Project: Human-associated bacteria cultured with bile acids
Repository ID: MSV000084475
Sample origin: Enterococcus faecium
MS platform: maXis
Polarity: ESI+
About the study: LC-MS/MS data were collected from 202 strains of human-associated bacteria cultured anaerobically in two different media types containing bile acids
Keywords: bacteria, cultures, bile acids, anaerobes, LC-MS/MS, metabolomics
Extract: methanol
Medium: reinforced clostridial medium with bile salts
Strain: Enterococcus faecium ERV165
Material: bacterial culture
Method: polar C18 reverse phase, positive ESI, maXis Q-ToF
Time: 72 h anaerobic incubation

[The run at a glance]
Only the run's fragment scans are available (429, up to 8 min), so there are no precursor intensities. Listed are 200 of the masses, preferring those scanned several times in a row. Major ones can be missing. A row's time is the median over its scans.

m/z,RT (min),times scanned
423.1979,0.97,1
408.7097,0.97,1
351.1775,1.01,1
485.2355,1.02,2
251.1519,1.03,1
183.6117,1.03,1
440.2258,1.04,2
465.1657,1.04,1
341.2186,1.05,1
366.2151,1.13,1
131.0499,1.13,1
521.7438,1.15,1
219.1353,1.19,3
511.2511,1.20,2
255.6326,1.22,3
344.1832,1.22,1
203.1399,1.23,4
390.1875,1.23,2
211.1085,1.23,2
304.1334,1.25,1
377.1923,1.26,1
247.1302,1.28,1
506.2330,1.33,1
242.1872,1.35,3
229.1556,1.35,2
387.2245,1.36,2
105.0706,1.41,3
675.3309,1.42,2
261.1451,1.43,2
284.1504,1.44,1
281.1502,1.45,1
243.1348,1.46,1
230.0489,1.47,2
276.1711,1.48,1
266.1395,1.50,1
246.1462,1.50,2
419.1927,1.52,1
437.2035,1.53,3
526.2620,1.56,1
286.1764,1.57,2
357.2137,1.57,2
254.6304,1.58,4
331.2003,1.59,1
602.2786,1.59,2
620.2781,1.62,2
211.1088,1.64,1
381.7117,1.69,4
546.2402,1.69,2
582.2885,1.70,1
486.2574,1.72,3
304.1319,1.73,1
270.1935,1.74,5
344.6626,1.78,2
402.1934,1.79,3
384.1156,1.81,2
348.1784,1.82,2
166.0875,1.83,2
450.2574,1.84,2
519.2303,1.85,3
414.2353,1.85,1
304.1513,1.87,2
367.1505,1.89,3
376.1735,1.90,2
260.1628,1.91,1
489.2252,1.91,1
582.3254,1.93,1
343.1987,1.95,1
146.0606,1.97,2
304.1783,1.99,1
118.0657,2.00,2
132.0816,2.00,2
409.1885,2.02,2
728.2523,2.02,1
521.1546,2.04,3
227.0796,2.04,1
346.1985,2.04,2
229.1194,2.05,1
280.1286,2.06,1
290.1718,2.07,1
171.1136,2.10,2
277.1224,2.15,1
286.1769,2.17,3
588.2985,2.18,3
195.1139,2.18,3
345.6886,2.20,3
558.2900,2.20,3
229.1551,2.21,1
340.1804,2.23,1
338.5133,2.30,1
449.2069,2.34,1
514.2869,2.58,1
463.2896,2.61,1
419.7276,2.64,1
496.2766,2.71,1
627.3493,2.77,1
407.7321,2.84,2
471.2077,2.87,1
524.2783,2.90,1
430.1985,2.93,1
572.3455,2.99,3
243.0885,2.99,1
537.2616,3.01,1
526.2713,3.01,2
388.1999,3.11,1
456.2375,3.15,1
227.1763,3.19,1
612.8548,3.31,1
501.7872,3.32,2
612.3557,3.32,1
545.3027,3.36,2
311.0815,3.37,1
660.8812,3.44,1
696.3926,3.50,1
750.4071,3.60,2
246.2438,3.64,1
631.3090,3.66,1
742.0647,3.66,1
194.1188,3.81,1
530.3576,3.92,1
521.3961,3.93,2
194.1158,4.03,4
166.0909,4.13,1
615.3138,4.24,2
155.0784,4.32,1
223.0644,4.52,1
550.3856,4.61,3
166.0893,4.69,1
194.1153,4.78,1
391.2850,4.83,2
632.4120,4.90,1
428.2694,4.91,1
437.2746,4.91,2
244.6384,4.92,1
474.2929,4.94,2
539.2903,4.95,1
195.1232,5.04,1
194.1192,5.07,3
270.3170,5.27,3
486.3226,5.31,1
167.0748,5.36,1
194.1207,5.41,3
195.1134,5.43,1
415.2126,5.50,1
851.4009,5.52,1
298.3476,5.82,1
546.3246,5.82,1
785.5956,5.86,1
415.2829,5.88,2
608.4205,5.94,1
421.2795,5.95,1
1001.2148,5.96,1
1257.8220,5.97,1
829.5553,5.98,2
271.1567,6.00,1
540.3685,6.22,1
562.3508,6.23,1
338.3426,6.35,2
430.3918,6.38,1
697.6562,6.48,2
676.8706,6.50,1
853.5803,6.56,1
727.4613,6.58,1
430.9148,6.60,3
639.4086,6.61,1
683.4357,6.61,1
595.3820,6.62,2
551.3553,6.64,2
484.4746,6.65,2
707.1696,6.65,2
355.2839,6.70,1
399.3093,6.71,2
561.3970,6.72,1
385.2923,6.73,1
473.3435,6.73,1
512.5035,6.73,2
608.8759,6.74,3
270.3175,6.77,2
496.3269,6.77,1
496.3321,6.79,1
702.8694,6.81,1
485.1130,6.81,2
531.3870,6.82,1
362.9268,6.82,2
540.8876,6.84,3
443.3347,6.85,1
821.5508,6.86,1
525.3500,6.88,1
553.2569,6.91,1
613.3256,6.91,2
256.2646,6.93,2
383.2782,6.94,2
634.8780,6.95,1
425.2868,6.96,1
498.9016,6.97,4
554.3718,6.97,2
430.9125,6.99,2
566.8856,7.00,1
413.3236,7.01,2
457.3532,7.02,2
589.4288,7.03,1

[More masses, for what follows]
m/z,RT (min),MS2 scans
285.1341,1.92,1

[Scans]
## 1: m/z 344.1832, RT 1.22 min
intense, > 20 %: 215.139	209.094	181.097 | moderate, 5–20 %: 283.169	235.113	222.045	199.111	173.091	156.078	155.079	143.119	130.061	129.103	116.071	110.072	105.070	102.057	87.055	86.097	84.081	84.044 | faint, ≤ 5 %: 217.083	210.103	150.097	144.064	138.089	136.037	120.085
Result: Tentatively Glu-Pro-Val, CC(C)C(NC(=O)C1CCCN1C(=O)C(N)CCC(=O)O)C(=O)O or a related isomer (C15H25N3O6, [M+H]+). (p = 0.50).
Assigned peaks:
  215.139: C10H19N2O3+
  210.103: C13H12N3+
  209.094: C13H11N3+•
  199.111: C14H15O+
  181.097: C9H13N2O2+
  173.091: C7H13N2O3+
  130.061: C4H8N3O2+
  129.103: C6H13N2O+
  116.071: C5H10NO2+
  105.070: C8H9+
  87.055: C3H7N2O+
  86.097: C5H12N+
  84.081: C5H10N+
  84.044: C4H6NO+

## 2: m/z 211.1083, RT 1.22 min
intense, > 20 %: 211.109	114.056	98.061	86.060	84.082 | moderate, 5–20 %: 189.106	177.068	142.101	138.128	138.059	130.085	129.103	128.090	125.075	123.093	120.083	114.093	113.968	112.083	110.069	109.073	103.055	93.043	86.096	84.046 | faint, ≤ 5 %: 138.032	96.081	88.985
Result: Tentatively Cyclic-Pro-hyp, O=C1C2CC(O)CN2C(=O)C2CCCN12 or a related isomer (C10H14N2O3, [M+H]+). (p = 0.59). Likely class: Carboxylic acids and derivatives. A better scan would help confirm this.
Assigned peaks:
  211.109: precursor
  114.056: C5H8NO2+ (C5H7NO lost)
  103.055: C8H7+
  98.061: C5H8NO+
  96.081: C6H10N+
  86.096: C5H12N+
  86.060: C4H8NO+

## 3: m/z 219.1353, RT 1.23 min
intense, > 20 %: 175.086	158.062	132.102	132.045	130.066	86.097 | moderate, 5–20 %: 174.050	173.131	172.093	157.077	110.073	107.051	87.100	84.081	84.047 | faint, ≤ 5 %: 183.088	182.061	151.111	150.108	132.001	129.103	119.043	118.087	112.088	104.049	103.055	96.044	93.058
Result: Likely formula C9H18N2O4 ([M+H]+, ion C9H19N2O4+). (p = 0.97). Likely class: Carboxylic acids and derivatives.
Assigned peaks:
  132.102: C6H14NO2+ (C3H5NO2 lost)
  130.066: C9H8N+
  118.087: C5H12NO2+
  86.097: C5H12N+
  84.081: C5H10N+

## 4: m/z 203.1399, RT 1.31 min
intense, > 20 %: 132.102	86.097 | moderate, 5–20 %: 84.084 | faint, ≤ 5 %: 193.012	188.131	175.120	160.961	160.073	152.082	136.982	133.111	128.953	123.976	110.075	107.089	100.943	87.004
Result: Likely formula C9H18N2O3 ([M+H]+, ion C9H19N2O3+). (p = 0.90). Likely class: Carboxylic acids and derivatives. A better scan would help confirm this.
Chance of each structure for C9H18N2O3 [M+H]+:
  Ala-Leu, CC(C)CC(NC(=O)C(C)N)C(=O)O 48%
  Ala-Ile, CCC(C)C(NC(=O)C(C)N)C(=O)O 9%
  not listed 43%
Assigned peaks:
  132.102: C6H14NO2+ (C3H5NO lost)
  86.097: C5H12N+

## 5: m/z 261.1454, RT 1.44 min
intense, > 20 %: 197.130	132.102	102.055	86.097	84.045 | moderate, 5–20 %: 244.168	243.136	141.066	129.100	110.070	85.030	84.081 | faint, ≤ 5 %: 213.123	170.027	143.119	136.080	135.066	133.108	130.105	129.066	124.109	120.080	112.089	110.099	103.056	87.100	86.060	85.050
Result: Likely formula C11H20N2O5 ([M+H]+, ion C11H21N2O5+). (p = 0.97). Likely class: Carboxylic acids and derivatives.
Chance of each structure for C11H20N2O5 [M+H]+:
  Glu-Leu, CC(C)CC(NC(=O)C(N)CCC(=O)O)C(=O)O 50%
  glutamylisoleucine, CCC(C)C(NC(=O)C(N)CCC(=O)O)C(=O)O 4%
  not listed 46%
Assigned peaks:
  141.066: C6H9N2O2+
  132.102: C6H14NO2+
  129.066: C5H9N2O2+
  102.055: C4H8NO2+
  86.097: C5H12N+
  84.081: C5H10N+
  84.045: C4H6NO+

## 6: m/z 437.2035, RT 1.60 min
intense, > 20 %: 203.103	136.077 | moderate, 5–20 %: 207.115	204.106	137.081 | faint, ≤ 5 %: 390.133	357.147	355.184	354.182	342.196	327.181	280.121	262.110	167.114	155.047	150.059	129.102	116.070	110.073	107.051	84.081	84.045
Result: Likely formula C20H28N4O7 ([M+H]+, ion C20H29N4O7+). (p = 0.97). Likely class: Polypeptides.
Assigned peaks:
  203.103: C8H15N2O4+
  84.045: C4H6NO+

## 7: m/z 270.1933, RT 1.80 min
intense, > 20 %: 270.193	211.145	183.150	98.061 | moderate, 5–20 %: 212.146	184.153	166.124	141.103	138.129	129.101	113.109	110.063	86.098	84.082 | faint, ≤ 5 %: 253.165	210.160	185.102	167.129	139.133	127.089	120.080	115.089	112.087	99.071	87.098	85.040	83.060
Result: Likely formula C12H23N5O2 ([M+H]+, ion C12H24N5O2+). (p = 0.96). Likely class: Carboxylic acids and derivatives.
Chance of each structure for C12H23N5O2 [M+H]+:
  cyclo(L-Leu-Arg), CC(C)CC1NC(=O)C(CCCNC(=N)N)NC1=O 44%
  CCC(C)C1NC(=O)C(CCCNC(=N)N)NC1=O (in silico) 7%
  not listed 49%
Assigned peaks:
  270.193: precursor
  253.165: C12H21N4O2+ (NH3 lost)
  211.145: C11H19N2O2+ (CH5N3 lost)
  183.150: C10H19N2O+ (C2H5N3O lost)
  129.101: C6H13N2O+
  112.087: C5H10N3+
  98.061: C5H8NO+
  85.040: C3H5N2O+

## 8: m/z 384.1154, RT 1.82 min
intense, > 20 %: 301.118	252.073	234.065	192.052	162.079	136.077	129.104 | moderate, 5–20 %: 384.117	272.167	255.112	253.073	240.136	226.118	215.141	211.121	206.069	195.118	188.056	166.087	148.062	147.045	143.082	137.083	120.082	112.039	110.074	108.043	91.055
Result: S-N6-succinyladenosine, O=C(O)CC(Nc1ncnc2c1ncn2C1OC(CO)C(O)C1O)C(=O)O; C14H17N5O8, [M+H]+. No standard was run. (p = 0.95).
Chance of each structure for C14H17N5O8 [M+H]+:
  S-N6-succinyladenosine, O=C(O)CC(Nc1ncnc2c1ncn2C1OC(CO)C(O)C1O)C(=O)O 95%
  not listed 5%
Assigned peaks:
  384.117: precursor
  253.073: C13H9N4O2+
  252.073: C9H10N5O4+ (piece *n1cnc2c(NC(CC(=O)O)C(=O)O)ncnc21)
  240.136: C11H18N3O3+
  226.118: C10H16N3O3+
  206.069: C10H10N2O3+•
  192.052: C7H6N5O2+
  166.087: C9H12NO2+
  162.079: C9H10N2O+•
  148.062: C6H6N5+
  143.082: C6H11N2O2+
  136.077: C8H10NO+
  120.082: C8H10N+
  112.039: C5H6NO2+
  91.055: C7H7+

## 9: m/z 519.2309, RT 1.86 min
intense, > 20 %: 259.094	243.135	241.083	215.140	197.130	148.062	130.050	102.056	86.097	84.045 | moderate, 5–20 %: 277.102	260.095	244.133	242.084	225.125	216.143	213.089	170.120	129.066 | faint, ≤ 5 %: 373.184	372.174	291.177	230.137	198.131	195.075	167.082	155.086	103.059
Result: Likely formula C21H34N4O11 ([M+H]+, ion C21H35N4O11+). (p = 0.99). Likely class: Polypeptides.
Chance of each structure for C21H34N4O11 [M+H]+:
  CC(C)CC(NC(=O)C(N)CCC(=O)O)C(=O)NC(CCC(=O)O)C(=O)NC(CCC(=O)O)C(=O)O (in silico) 15%
  not listed 85%
Assigned peaks:
  277.102: C10H17N2O7+
  259.094: C10H15N2O6+
  244.133: C15H18NO2+
  243.135: C11H19N2O4+
  241.083: C10H13N2O5+
  215.140: C10H19N2O3+
  130.050: C5H8NO3+
  129.066: C5H9N2O2+
  86.097: C5H12N+
  84.045: C4H6NO+

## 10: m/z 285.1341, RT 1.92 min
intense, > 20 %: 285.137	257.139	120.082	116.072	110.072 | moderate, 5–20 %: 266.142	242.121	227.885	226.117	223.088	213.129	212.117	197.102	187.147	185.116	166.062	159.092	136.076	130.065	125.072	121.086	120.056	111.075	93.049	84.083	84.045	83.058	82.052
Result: Tentatively CYCLO(-HIS-PHE), O=C1NC(Cc2cnc[nH]2)C(=O)NC1Cc1ccccc1 or a related isomer (C15H16N4O2, [M+H]+). (p = 0.57). Likely class: Carboxylic acids and derivatives.
Assigned peaks:
  285.137: precursor
  257.139: C14H17N4O+ (CO lost)
  212.117: C13H14N3+ (C2H3NO2 lost)
  197.102: C8H13N4O2+ (C7H4 lost)
  159.092: C10H11N2+
  136.076: C8H10NO+
  130.065: C9H8N+
  125.072: C6H9N2O+
  120.082: C8H10N+
  120.056: C6H6N3+
  110.072: C5H8N3+
  84.045: C4H6NO+

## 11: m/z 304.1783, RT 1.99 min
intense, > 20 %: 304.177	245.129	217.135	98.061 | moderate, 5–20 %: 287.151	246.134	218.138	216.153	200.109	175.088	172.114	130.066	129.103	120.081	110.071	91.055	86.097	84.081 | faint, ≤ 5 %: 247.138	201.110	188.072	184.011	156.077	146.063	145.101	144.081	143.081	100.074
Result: [M+H]+ of C15H21N5O2; probably N=C(N)NCCCC1NC(=O)C(Cc2ccccc2)NC1=O or a near isomer. (p = 0.73). Likely class: Carboxylic acids and derivatives.
Assigned peaks:
  304.177: precursor
  287.151: C15H19N4O2+ (NH3 lost)
  245.129: C14H17N2O2+ (CH5N3 lost)
  217.135: C13H17N2O+ (C2H5N3O lost)
  156.077: C6H10N3O2+
  130.066: C9H8N+
  120.081: C8H10N+
  110.071: C5H8N3+
  98.061: C5H8NO+
  91.055: C7H7+
  86.097: C5H12N+
  84.081: C5H10N+

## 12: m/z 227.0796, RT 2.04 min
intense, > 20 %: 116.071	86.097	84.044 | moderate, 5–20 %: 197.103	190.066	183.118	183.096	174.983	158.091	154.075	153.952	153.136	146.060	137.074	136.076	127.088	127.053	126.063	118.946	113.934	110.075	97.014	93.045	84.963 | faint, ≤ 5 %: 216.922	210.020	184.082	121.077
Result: [M+Na]+ of C11H12N2O2; best candidate, uncertain: Tryptophan, NC(Cc1c[nH]c2ccccc12)C(=O)O. Another ion of the same compound would help confirm this. (p = 0.51).
Assigned peaks:
  146.060: C9H8NO+ (C2H4NNaO lost)
  136.076: C8H10NO+ (C3H2NNaO lost)
  121.077: C7H9N2+
  116.071: C5H10NO2+
  93.045: C5H5N2+
  84.044: C4H6NO+

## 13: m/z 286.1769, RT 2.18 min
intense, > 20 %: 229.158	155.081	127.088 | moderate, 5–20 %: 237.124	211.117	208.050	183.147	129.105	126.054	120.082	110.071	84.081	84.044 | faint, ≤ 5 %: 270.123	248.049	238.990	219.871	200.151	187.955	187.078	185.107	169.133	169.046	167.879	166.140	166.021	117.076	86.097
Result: Likely formula C13H23N3O4 ([M+H]+, ion C13H24N3O4+).

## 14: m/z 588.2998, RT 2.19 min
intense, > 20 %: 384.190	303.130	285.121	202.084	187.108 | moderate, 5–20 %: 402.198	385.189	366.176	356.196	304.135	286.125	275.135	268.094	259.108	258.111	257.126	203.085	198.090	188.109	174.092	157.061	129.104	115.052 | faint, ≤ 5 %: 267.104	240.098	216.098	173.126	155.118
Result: Likely formula C24H41N7O10 ([M+H]+, ion C24H42N7O10+). (p = 0.96). Likely class: Carboxylic acids and derivatives.
Assigned peaks:
  402.198: C16H28N5O7+
  303.130: C11H19N4O6+
  275.135: C10H19N4O5+
  267.104: C6H15N6O6+
  259.108: C14H15N2O3+
  202.084: C8H8N7+
  187.108: C8H15N2O3+
  157.061: C6H9N2O3+
  155.118: C8H15N2O+

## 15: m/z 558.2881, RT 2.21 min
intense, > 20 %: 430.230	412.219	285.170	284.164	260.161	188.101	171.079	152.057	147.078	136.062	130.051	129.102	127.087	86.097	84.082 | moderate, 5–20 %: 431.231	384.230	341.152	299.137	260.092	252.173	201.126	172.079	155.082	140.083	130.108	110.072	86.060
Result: Likely formula C23H39N7O9 ([M+H]+, ion C23H40N7O9+). A better scan would help confirm this. (p = 0.89).
Assigned peaks:
  430.230: C18H32N5O7+
  412.219: C18H30N5O6+
  284.164: C18H22NO2+
  252.173: C18H22N+
  201.126: C12H15N3+•
  171.079: C10H9N3+•
  155.082: C7H11N2O2+
  152.057: C5H6N5O+
  140.083: C6H10N3O+
  136.062: C5H6N5+
  129.102: C6H13N2O+
  127.087: C6H11N2O+
  110.072: C5H8N3+
  86.097: C5H12N+
  86.060: C4H8NO+

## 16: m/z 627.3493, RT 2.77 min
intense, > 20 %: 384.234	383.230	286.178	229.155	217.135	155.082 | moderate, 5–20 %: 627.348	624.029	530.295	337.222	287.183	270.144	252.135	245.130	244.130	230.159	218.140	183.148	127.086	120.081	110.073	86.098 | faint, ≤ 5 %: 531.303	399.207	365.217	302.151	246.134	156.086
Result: [M+H]+ of C32H46N6O7; probably Isoleucine, L-prolyl-phenylalanyl-prolylglycyl-prolyl-, CCC(C)C(NC(=O)C1CCCN1C(=O)CNC(=O)C1CCCN1C(=O)C(Cc1ccccc1)NC(=O)C1CCCN1)C(=O)O or a near isomer. (p = 0.70). Likely class: Polypeptides.
Assigned peaks:
  627.348: precursor
  530.295: C27H40N5O6+ (C5H7NO lost)
  383.230: C18H31N4O5+
  365.217: C18H29N4O4+
  302.151: C16H20N3O3+
  270.144: C12H20N3O4+
  245.130: C14H17N2O2+
  229.155: C11H21N2O3+
  155.082: C7H11N2O2+
  127.086: C6H11N2O+
  120.081: C8H10N+

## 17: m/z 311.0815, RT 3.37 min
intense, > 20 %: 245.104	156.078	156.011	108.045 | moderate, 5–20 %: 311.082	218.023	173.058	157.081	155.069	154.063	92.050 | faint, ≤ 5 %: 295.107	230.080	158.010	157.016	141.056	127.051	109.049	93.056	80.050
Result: [M+H]+ of C12H14N4O4S, probably Sulfadimethoxine, COc1cc(NS(=O)(=O)c2ccc(N)cc2)nc(OC)n1. (p = 0.79). Likely class: Benzene and substituted derivatives.
Chance of each structure for C12H14N4O4S [M+H]+:
  Sulfadimethoxine, COc1cc(NS(=O)(=O)c2ccc(N)cc2)nc(OC)n1 79%
  sulphamoprine, COc1cc(OC)nc(NS(=O)(=O)c2ccc(N)cc2)n1 9%
  Sulfadoxine, COc1ncnc(NS(=O)(=O)c2ccc(N)cc2)c1OC 5%
  not listed 7%
Assigned peaks:
  311.082: precursor
  245.104: C12H13N4O2+ (H2O2S lost)
  218.023: C6H8N3O4S+ (piece *S(=O)(=O)Nc1cc(OC)nc(OC)n1)
  156.011: C6H6NO2S+ (piece *S(=O)(=O)c1ccc(N)cc1)
  108.045: C6H6NO+
  92.050: C6H6N+ (piece *c1ccc(N)cc1)

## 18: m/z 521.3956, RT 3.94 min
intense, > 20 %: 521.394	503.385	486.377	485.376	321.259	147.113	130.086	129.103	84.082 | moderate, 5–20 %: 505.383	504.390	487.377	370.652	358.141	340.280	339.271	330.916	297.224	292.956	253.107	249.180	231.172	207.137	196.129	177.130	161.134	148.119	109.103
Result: [M+H]+ of C30H52N2O5: Lys-DCA, CC(CCC(=O)NC(CCCCN)C(=O)O)C1CCC2C3CCC4CC(O)CCC4(C)C3CC(O)C12C, or an isomer much like it. (p = 0.91). Likely class: Steroids and steroid derivatives.
Chance of each structure for C30H52N2O5 [M+H]+:
  Lys-DCA, CC(CCC(=O)NC(CCCCN)C(=O)O)C1CCC2C3CCC4CC(O)CCC4(C)C3CC(O)C12C 14%
  CC(CCC(=O)NCCCCC(N)C(=O)O)C1CCC2C3CCC4CC(O)CCC4(C)C3CC(O)C12C 3%
  not listed 83%
Assigned peaks:
  521.394: precursor
  503.385: C30H51N2O4+ (H2O lost)
  485.376: C30H49N2O3+ (2 H2O lost)
  253.107: C13H17O5+
  249.180: C11H25N2O4+
  207.137: C13H19O2+
  147.113: C6H15N2O2+
  130.086: C6H12NO2+
  129.103: C6H13N2O+

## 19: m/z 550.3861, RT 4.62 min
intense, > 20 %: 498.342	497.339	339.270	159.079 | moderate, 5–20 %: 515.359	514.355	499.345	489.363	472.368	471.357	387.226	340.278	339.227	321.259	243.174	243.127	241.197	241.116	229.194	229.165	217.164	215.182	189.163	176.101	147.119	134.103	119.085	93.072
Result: [M+H]+ of C30H51N3O6: Citrulline-DCA, CC(CCC(=O)NC(CCCNC(N)=O)C(=O)O)C1CCC2C3CCC4CC(O)CCC4(C)C3CC(O)C12C, or an isomer much like it. (p = 0.92). Likely class: Steroids and steroid derivatives.
Chance of each structure for C30H51N3O6 [M+H]+:
  Citrulline-DCA, CC(CCC(=O)NC(CCCNC(N)=O)C(=O)O)C1CCC2C3CCC4CC(O)CCC4(C)C3CC(O)C12C 22%
  Citrulline-UDCA, CC(CCC(=O)NC(CCCNC(N)=O)C(=O)O)C1CCC2C3C(O)CC4CC(O)CCC4(C)C3CCC12C 4%
  not listed 74%
Assigned peaks:
  497.339: C30H45N2O4+ (2 H2O + NH3 lost)
  471.357: C29H47N2O3+ (CH5NO3 lost)
  340.278: C24H36O+•
  339.270: C24H35O+
  339.227: C18H31N2O4+
  243.174: C17H23O+
  189.163: C14H21+
  159.079: C9H9N3+•
  119.085: C9H11+

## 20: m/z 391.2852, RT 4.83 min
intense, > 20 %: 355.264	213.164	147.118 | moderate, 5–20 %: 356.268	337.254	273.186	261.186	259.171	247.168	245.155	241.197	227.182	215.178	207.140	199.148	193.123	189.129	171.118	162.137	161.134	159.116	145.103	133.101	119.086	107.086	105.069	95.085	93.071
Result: Level 2: cholic acid | C24H40O5 | [M+H-H2O]+ | CC(CCC(=O)O)C1CCC2C3C(O)CC4CC(O)CCC4(C)C3CC(O)C12C Alternative with the same formula: CC(CCC(=O)O)C1CCC2(O)C3C(O)CC4CC(O)CCC4(C)C3CCC12C. Compound class: Lipids and lipid-like molecules > Steroids and steroid derivatives.
Assigned peaks:
  355.264: C24H35O2+ (2 H2O lost)
  337.254: C24H33O+ (3 H2O lost)
  273.186: C18H25O2+
  261.186: C17H25O2+
  247.168: C16H23O2+
  245.155: C16H21O2+
  215.178: C16H23+
  213.164: C16H21+
  199.148: C15H19+
  193.123: C12H17O2+
  159.116: C12H15+
  133.101: C10H13+
  119.086: C9H11+
  107.086: C8H11+
  105.069: C8H9+
  95.085: C7H11+

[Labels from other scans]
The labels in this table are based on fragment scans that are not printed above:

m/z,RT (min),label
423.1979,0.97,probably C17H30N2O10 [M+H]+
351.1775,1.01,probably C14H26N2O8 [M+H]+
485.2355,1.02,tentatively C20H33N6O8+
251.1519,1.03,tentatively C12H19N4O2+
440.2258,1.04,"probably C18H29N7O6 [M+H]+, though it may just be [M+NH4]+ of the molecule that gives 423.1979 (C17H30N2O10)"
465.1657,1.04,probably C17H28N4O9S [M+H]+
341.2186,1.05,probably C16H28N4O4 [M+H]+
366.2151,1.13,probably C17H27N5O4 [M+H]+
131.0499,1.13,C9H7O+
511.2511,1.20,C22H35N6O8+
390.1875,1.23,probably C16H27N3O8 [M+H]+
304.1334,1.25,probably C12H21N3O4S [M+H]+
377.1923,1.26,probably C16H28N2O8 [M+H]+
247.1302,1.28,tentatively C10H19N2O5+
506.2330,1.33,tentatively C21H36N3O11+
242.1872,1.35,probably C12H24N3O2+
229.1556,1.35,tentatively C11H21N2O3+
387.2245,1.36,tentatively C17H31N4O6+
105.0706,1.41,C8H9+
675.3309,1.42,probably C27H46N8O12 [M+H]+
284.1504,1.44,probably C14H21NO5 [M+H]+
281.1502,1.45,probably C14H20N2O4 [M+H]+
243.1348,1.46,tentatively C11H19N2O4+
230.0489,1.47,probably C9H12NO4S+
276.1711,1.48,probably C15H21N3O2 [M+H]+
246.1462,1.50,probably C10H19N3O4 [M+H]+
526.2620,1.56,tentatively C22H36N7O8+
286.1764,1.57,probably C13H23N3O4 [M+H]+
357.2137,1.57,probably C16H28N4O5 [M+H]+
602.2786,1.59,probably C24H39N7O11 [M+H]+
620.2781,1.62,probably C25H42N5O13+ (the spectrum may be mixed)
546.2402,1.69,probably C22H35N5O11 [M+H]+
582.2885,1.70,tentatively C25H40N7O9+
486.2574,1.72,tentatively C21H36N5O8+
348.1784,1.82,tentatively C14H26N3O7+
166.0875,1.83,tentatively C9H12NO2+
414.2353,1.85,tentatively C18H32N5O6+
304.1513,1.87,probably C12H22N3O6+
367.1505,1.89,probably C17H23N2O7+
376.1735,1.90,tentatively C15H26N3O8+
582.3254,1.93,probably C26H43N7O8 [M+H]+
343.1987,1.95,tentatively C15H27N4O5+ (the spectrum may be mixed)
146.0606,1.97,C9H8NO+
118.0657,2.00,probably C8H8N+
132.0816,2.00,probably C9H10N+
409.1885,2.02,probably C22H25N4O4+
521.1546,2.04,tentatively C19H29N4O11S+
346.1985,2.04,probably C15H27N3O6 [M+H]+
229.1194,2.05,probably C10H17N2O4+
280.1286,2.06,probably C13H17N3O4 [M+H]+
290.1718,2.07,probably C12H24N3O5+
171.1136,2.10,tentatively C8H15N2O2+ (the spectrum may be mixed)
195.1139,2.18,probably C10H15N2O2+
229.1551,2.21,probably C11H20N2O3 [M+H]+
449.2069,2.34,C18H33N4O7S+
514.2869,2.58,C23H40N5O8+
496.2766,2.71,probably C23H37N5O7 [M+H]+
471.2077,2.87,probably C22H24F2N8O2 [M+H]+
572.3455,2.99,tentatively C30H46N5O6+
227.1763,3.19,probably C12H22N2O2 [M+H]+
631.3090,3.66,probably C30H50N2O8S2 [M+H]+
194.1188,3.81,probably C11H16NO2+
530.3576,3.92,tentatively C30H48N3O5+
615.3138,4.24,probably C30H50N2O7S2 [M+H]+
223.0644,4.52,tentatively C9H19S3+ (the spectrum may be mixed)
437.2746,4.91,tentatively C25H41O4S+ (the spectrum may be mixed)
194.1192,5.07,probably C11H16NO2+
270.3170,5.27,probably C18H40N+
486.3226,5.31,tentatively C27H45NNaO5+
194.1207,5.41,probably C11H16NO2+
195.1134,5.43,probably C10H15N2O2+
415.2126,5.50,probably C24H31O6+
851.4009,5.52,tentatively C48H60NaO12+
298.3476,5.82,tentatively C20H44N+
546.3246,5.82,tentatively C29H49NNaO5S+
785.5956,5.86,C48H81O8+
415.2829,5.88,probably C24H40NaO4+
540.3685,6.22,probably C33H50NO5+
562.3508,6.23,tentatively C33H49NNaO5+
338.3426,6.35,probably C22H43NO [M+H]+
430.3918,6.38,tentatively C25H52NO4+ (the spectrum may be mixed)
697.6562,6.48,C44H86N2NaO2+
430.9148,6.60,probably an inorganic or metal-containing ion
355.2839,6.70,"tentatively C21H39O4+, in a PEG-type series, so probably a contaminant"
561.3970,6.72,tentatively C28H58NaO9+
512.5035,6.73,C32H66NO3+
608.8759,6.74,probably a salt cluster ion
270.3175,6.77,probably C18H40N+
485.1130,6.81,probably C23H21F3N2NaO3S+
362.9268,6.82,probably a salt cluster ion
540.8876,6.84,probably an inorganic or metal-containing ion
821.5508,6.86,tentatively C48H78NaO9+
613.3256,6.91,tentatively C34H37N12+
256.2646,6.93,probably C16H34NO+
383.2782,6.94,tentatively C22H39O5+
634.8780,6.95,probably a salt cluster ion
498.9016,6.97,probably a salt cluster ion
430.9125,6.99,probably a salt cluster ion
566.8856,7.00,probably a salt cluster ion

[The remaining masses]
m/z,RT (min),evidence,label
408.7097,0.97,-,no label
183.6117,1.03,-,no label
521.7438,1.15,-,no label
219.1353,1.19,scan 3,probably C9H18N2O4 [M+H]+
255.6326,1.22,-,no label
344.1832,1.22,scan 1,"tentatively Glu-Pro-Val or an isomer, C15H25N3O6 [M+H]+"
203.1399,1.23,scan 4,probably C9H18N2O3 [M+H]+
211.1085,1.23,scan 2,"tentatively Cyclic-Pro-hyp or an isomer, C10H14N2O3 [M+H]+"
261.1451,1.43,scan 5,probably C11H20N2O5 [M+H]+
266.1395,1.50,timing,probably [M+H-H2O]+ of the molecule that gives 284.1504 (C14H21NO5)
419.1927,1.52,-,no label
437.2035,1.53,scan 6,probably C20H28N4O7 [M+H]+
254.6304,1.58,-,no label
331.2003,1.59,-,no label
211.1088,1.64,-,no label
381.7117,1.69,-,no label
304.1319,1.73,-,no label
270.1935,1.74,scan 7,probably C12H23N5O2 [M+H]+
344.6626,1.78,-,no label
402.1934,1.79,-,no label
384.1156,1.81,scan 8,"S-N6-succinyladenosine, C14H17N5O8 [M+H]+"
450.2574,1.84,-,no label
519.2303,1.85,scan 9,probably C21H34N4O11 [M+H]+
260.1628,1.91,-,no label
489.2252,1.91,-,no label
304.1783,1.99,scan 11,"likely N=C(N)NCCCC1NC(=O)C(Cc2ccccc2)NC1=O or an isomer, C15H21N5O2 [M+H]+"
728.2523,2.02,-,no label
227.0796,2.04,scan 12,"tentatively Tryptophan, C11H12N2O2 [M+Na]+"
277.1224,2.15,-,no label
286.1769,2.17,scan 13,probably C13H23N3O4 [M+H]+
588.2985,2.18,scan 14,probably C24H41N7O10 [M+H]+
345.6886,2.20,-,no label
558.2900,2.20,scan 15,probably C23H39N7O9 [M+H]+
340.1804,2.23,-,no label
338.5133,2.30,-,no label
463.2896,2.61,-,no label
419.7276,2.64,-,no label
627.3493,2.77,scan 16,"likely Isoleucine, L-prolyl-phenylalanyl-prolylglycyl-prolyl- or an isomer, C32H46N6O7 [M+H]+"
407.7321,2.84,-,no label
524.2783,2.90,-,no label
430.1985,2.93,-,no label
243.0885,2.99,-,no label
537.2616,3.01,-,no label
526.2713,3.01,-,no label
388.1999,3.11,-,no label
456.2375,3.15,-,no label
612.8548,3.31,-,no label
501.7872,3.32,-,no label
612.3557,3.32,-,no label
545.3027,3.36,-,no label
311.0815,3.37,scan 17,"likely Sulfadimethoxine, C12H14N4O4S [M+H]+, often an added standard"
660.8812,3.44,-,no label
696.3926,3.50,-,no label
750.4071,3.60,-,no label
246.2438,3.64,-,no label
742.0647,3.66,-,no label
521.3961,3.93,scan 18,"Lys-DCA or an isomer, C30H52N2O5 [M+H]+"
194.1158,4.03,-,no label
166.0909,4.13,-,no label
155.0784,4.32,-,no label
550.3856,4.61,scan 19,"Citrulline-DCA or an isomer, C30H51N3O6 [M+H]+"
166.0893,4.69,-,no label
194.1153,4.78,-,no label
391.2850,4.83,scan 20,"putatively cholic acid or an isomer, C24H40O5 [M+H-H2O]+"
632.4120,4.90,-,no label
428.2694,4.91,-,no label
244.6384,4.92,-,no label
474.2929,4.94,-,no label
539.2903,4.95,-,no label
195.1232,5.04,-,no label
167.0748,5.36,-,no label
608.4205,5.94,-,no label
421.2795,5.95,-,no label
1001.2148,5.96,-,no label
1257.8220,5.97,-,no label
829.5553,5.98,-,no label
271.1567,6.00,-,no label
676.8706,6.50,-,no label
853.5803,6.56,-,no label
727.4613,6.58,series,"probably an ethoxylated polymer, in a series with steps of C2H4O"
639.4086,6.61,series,"probably an ethoxylated polymer, in a series with steps of C2H4O"
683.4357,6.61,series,"probably an ethoxylated polymer, in a series with steps of C2H4O"
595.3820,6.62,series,"probably an ethoxylated polymer, in a series with steps of C2H4O"
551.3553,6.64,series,"probably an ethoxylated polymer, in a series with steps of C2H4O"
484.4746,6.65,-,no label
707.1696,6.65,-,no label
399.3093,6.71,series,"probably an ethoxylated polymer, in a series with steps of C2H4O"
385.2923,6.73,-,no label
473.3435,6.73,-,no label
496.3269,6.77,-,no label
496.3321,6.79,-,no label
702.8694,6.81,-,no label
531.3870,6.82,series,"probably an ethoxylated polymer, in a series with steps of C2H4O"
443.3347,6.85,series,"probably an ethoxylated polymer, in a series with steps of C2H4O"
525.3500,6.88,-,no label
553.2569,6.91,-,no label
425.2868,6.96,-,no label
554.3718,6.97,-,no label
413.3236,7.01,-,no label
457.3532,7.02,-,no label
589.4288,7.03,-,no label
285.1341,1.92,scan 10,"tentatively CYCLO(-HIS-PHE) or an isomer, C15H16N4O2 [M+H]+"

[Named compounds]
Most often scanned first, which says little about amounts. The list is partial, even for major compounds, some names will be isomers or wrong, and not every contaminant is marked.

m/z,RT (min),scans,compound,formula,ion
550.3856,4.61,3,Citrulline-DCA or an isomer,C30H51N3O6,[M+H]+
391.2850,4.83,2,putatively cholic acid or an isomer,C24H40O5,[M+H-H2O]+
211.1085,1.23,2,tentatively Cyclic-Pro-hyp or an isomer,C10H14N2O3,[M+H]+
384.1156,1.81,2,S-N6-succinyladenosine,C14H17N5O8,[M+H]+
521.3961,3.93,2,Lys-DCA or an isomer,C30H52N2O5,[M+H]+
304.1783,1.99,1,likely N=C(N)NCCCC1NC(=O)C(Cc2ccccc2)NC1=O or an isomer,C15H21N5O2,[M+H]+
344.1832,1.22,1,tentatively Glu-Pro-Val or an isomer,C15H25N3O6,[M+H]+
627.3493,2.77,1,"likely Isoleucine, L-prolyl-phenylalanyl-prolylglycyl-prolyl- or an isomer",C32H46N6O7,[M+H]+
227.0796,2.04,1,tentatively Tryptophan,C11H12N2O2,[M+Na]+
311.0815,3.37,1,"likely Sulfadimethoxine, often an added standard",C12H14N4O4S,[M+H]+
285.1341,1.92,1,tentatively CYCLO(-HIS-PHE) or an isomer,C15H16N4O2,[M+H]+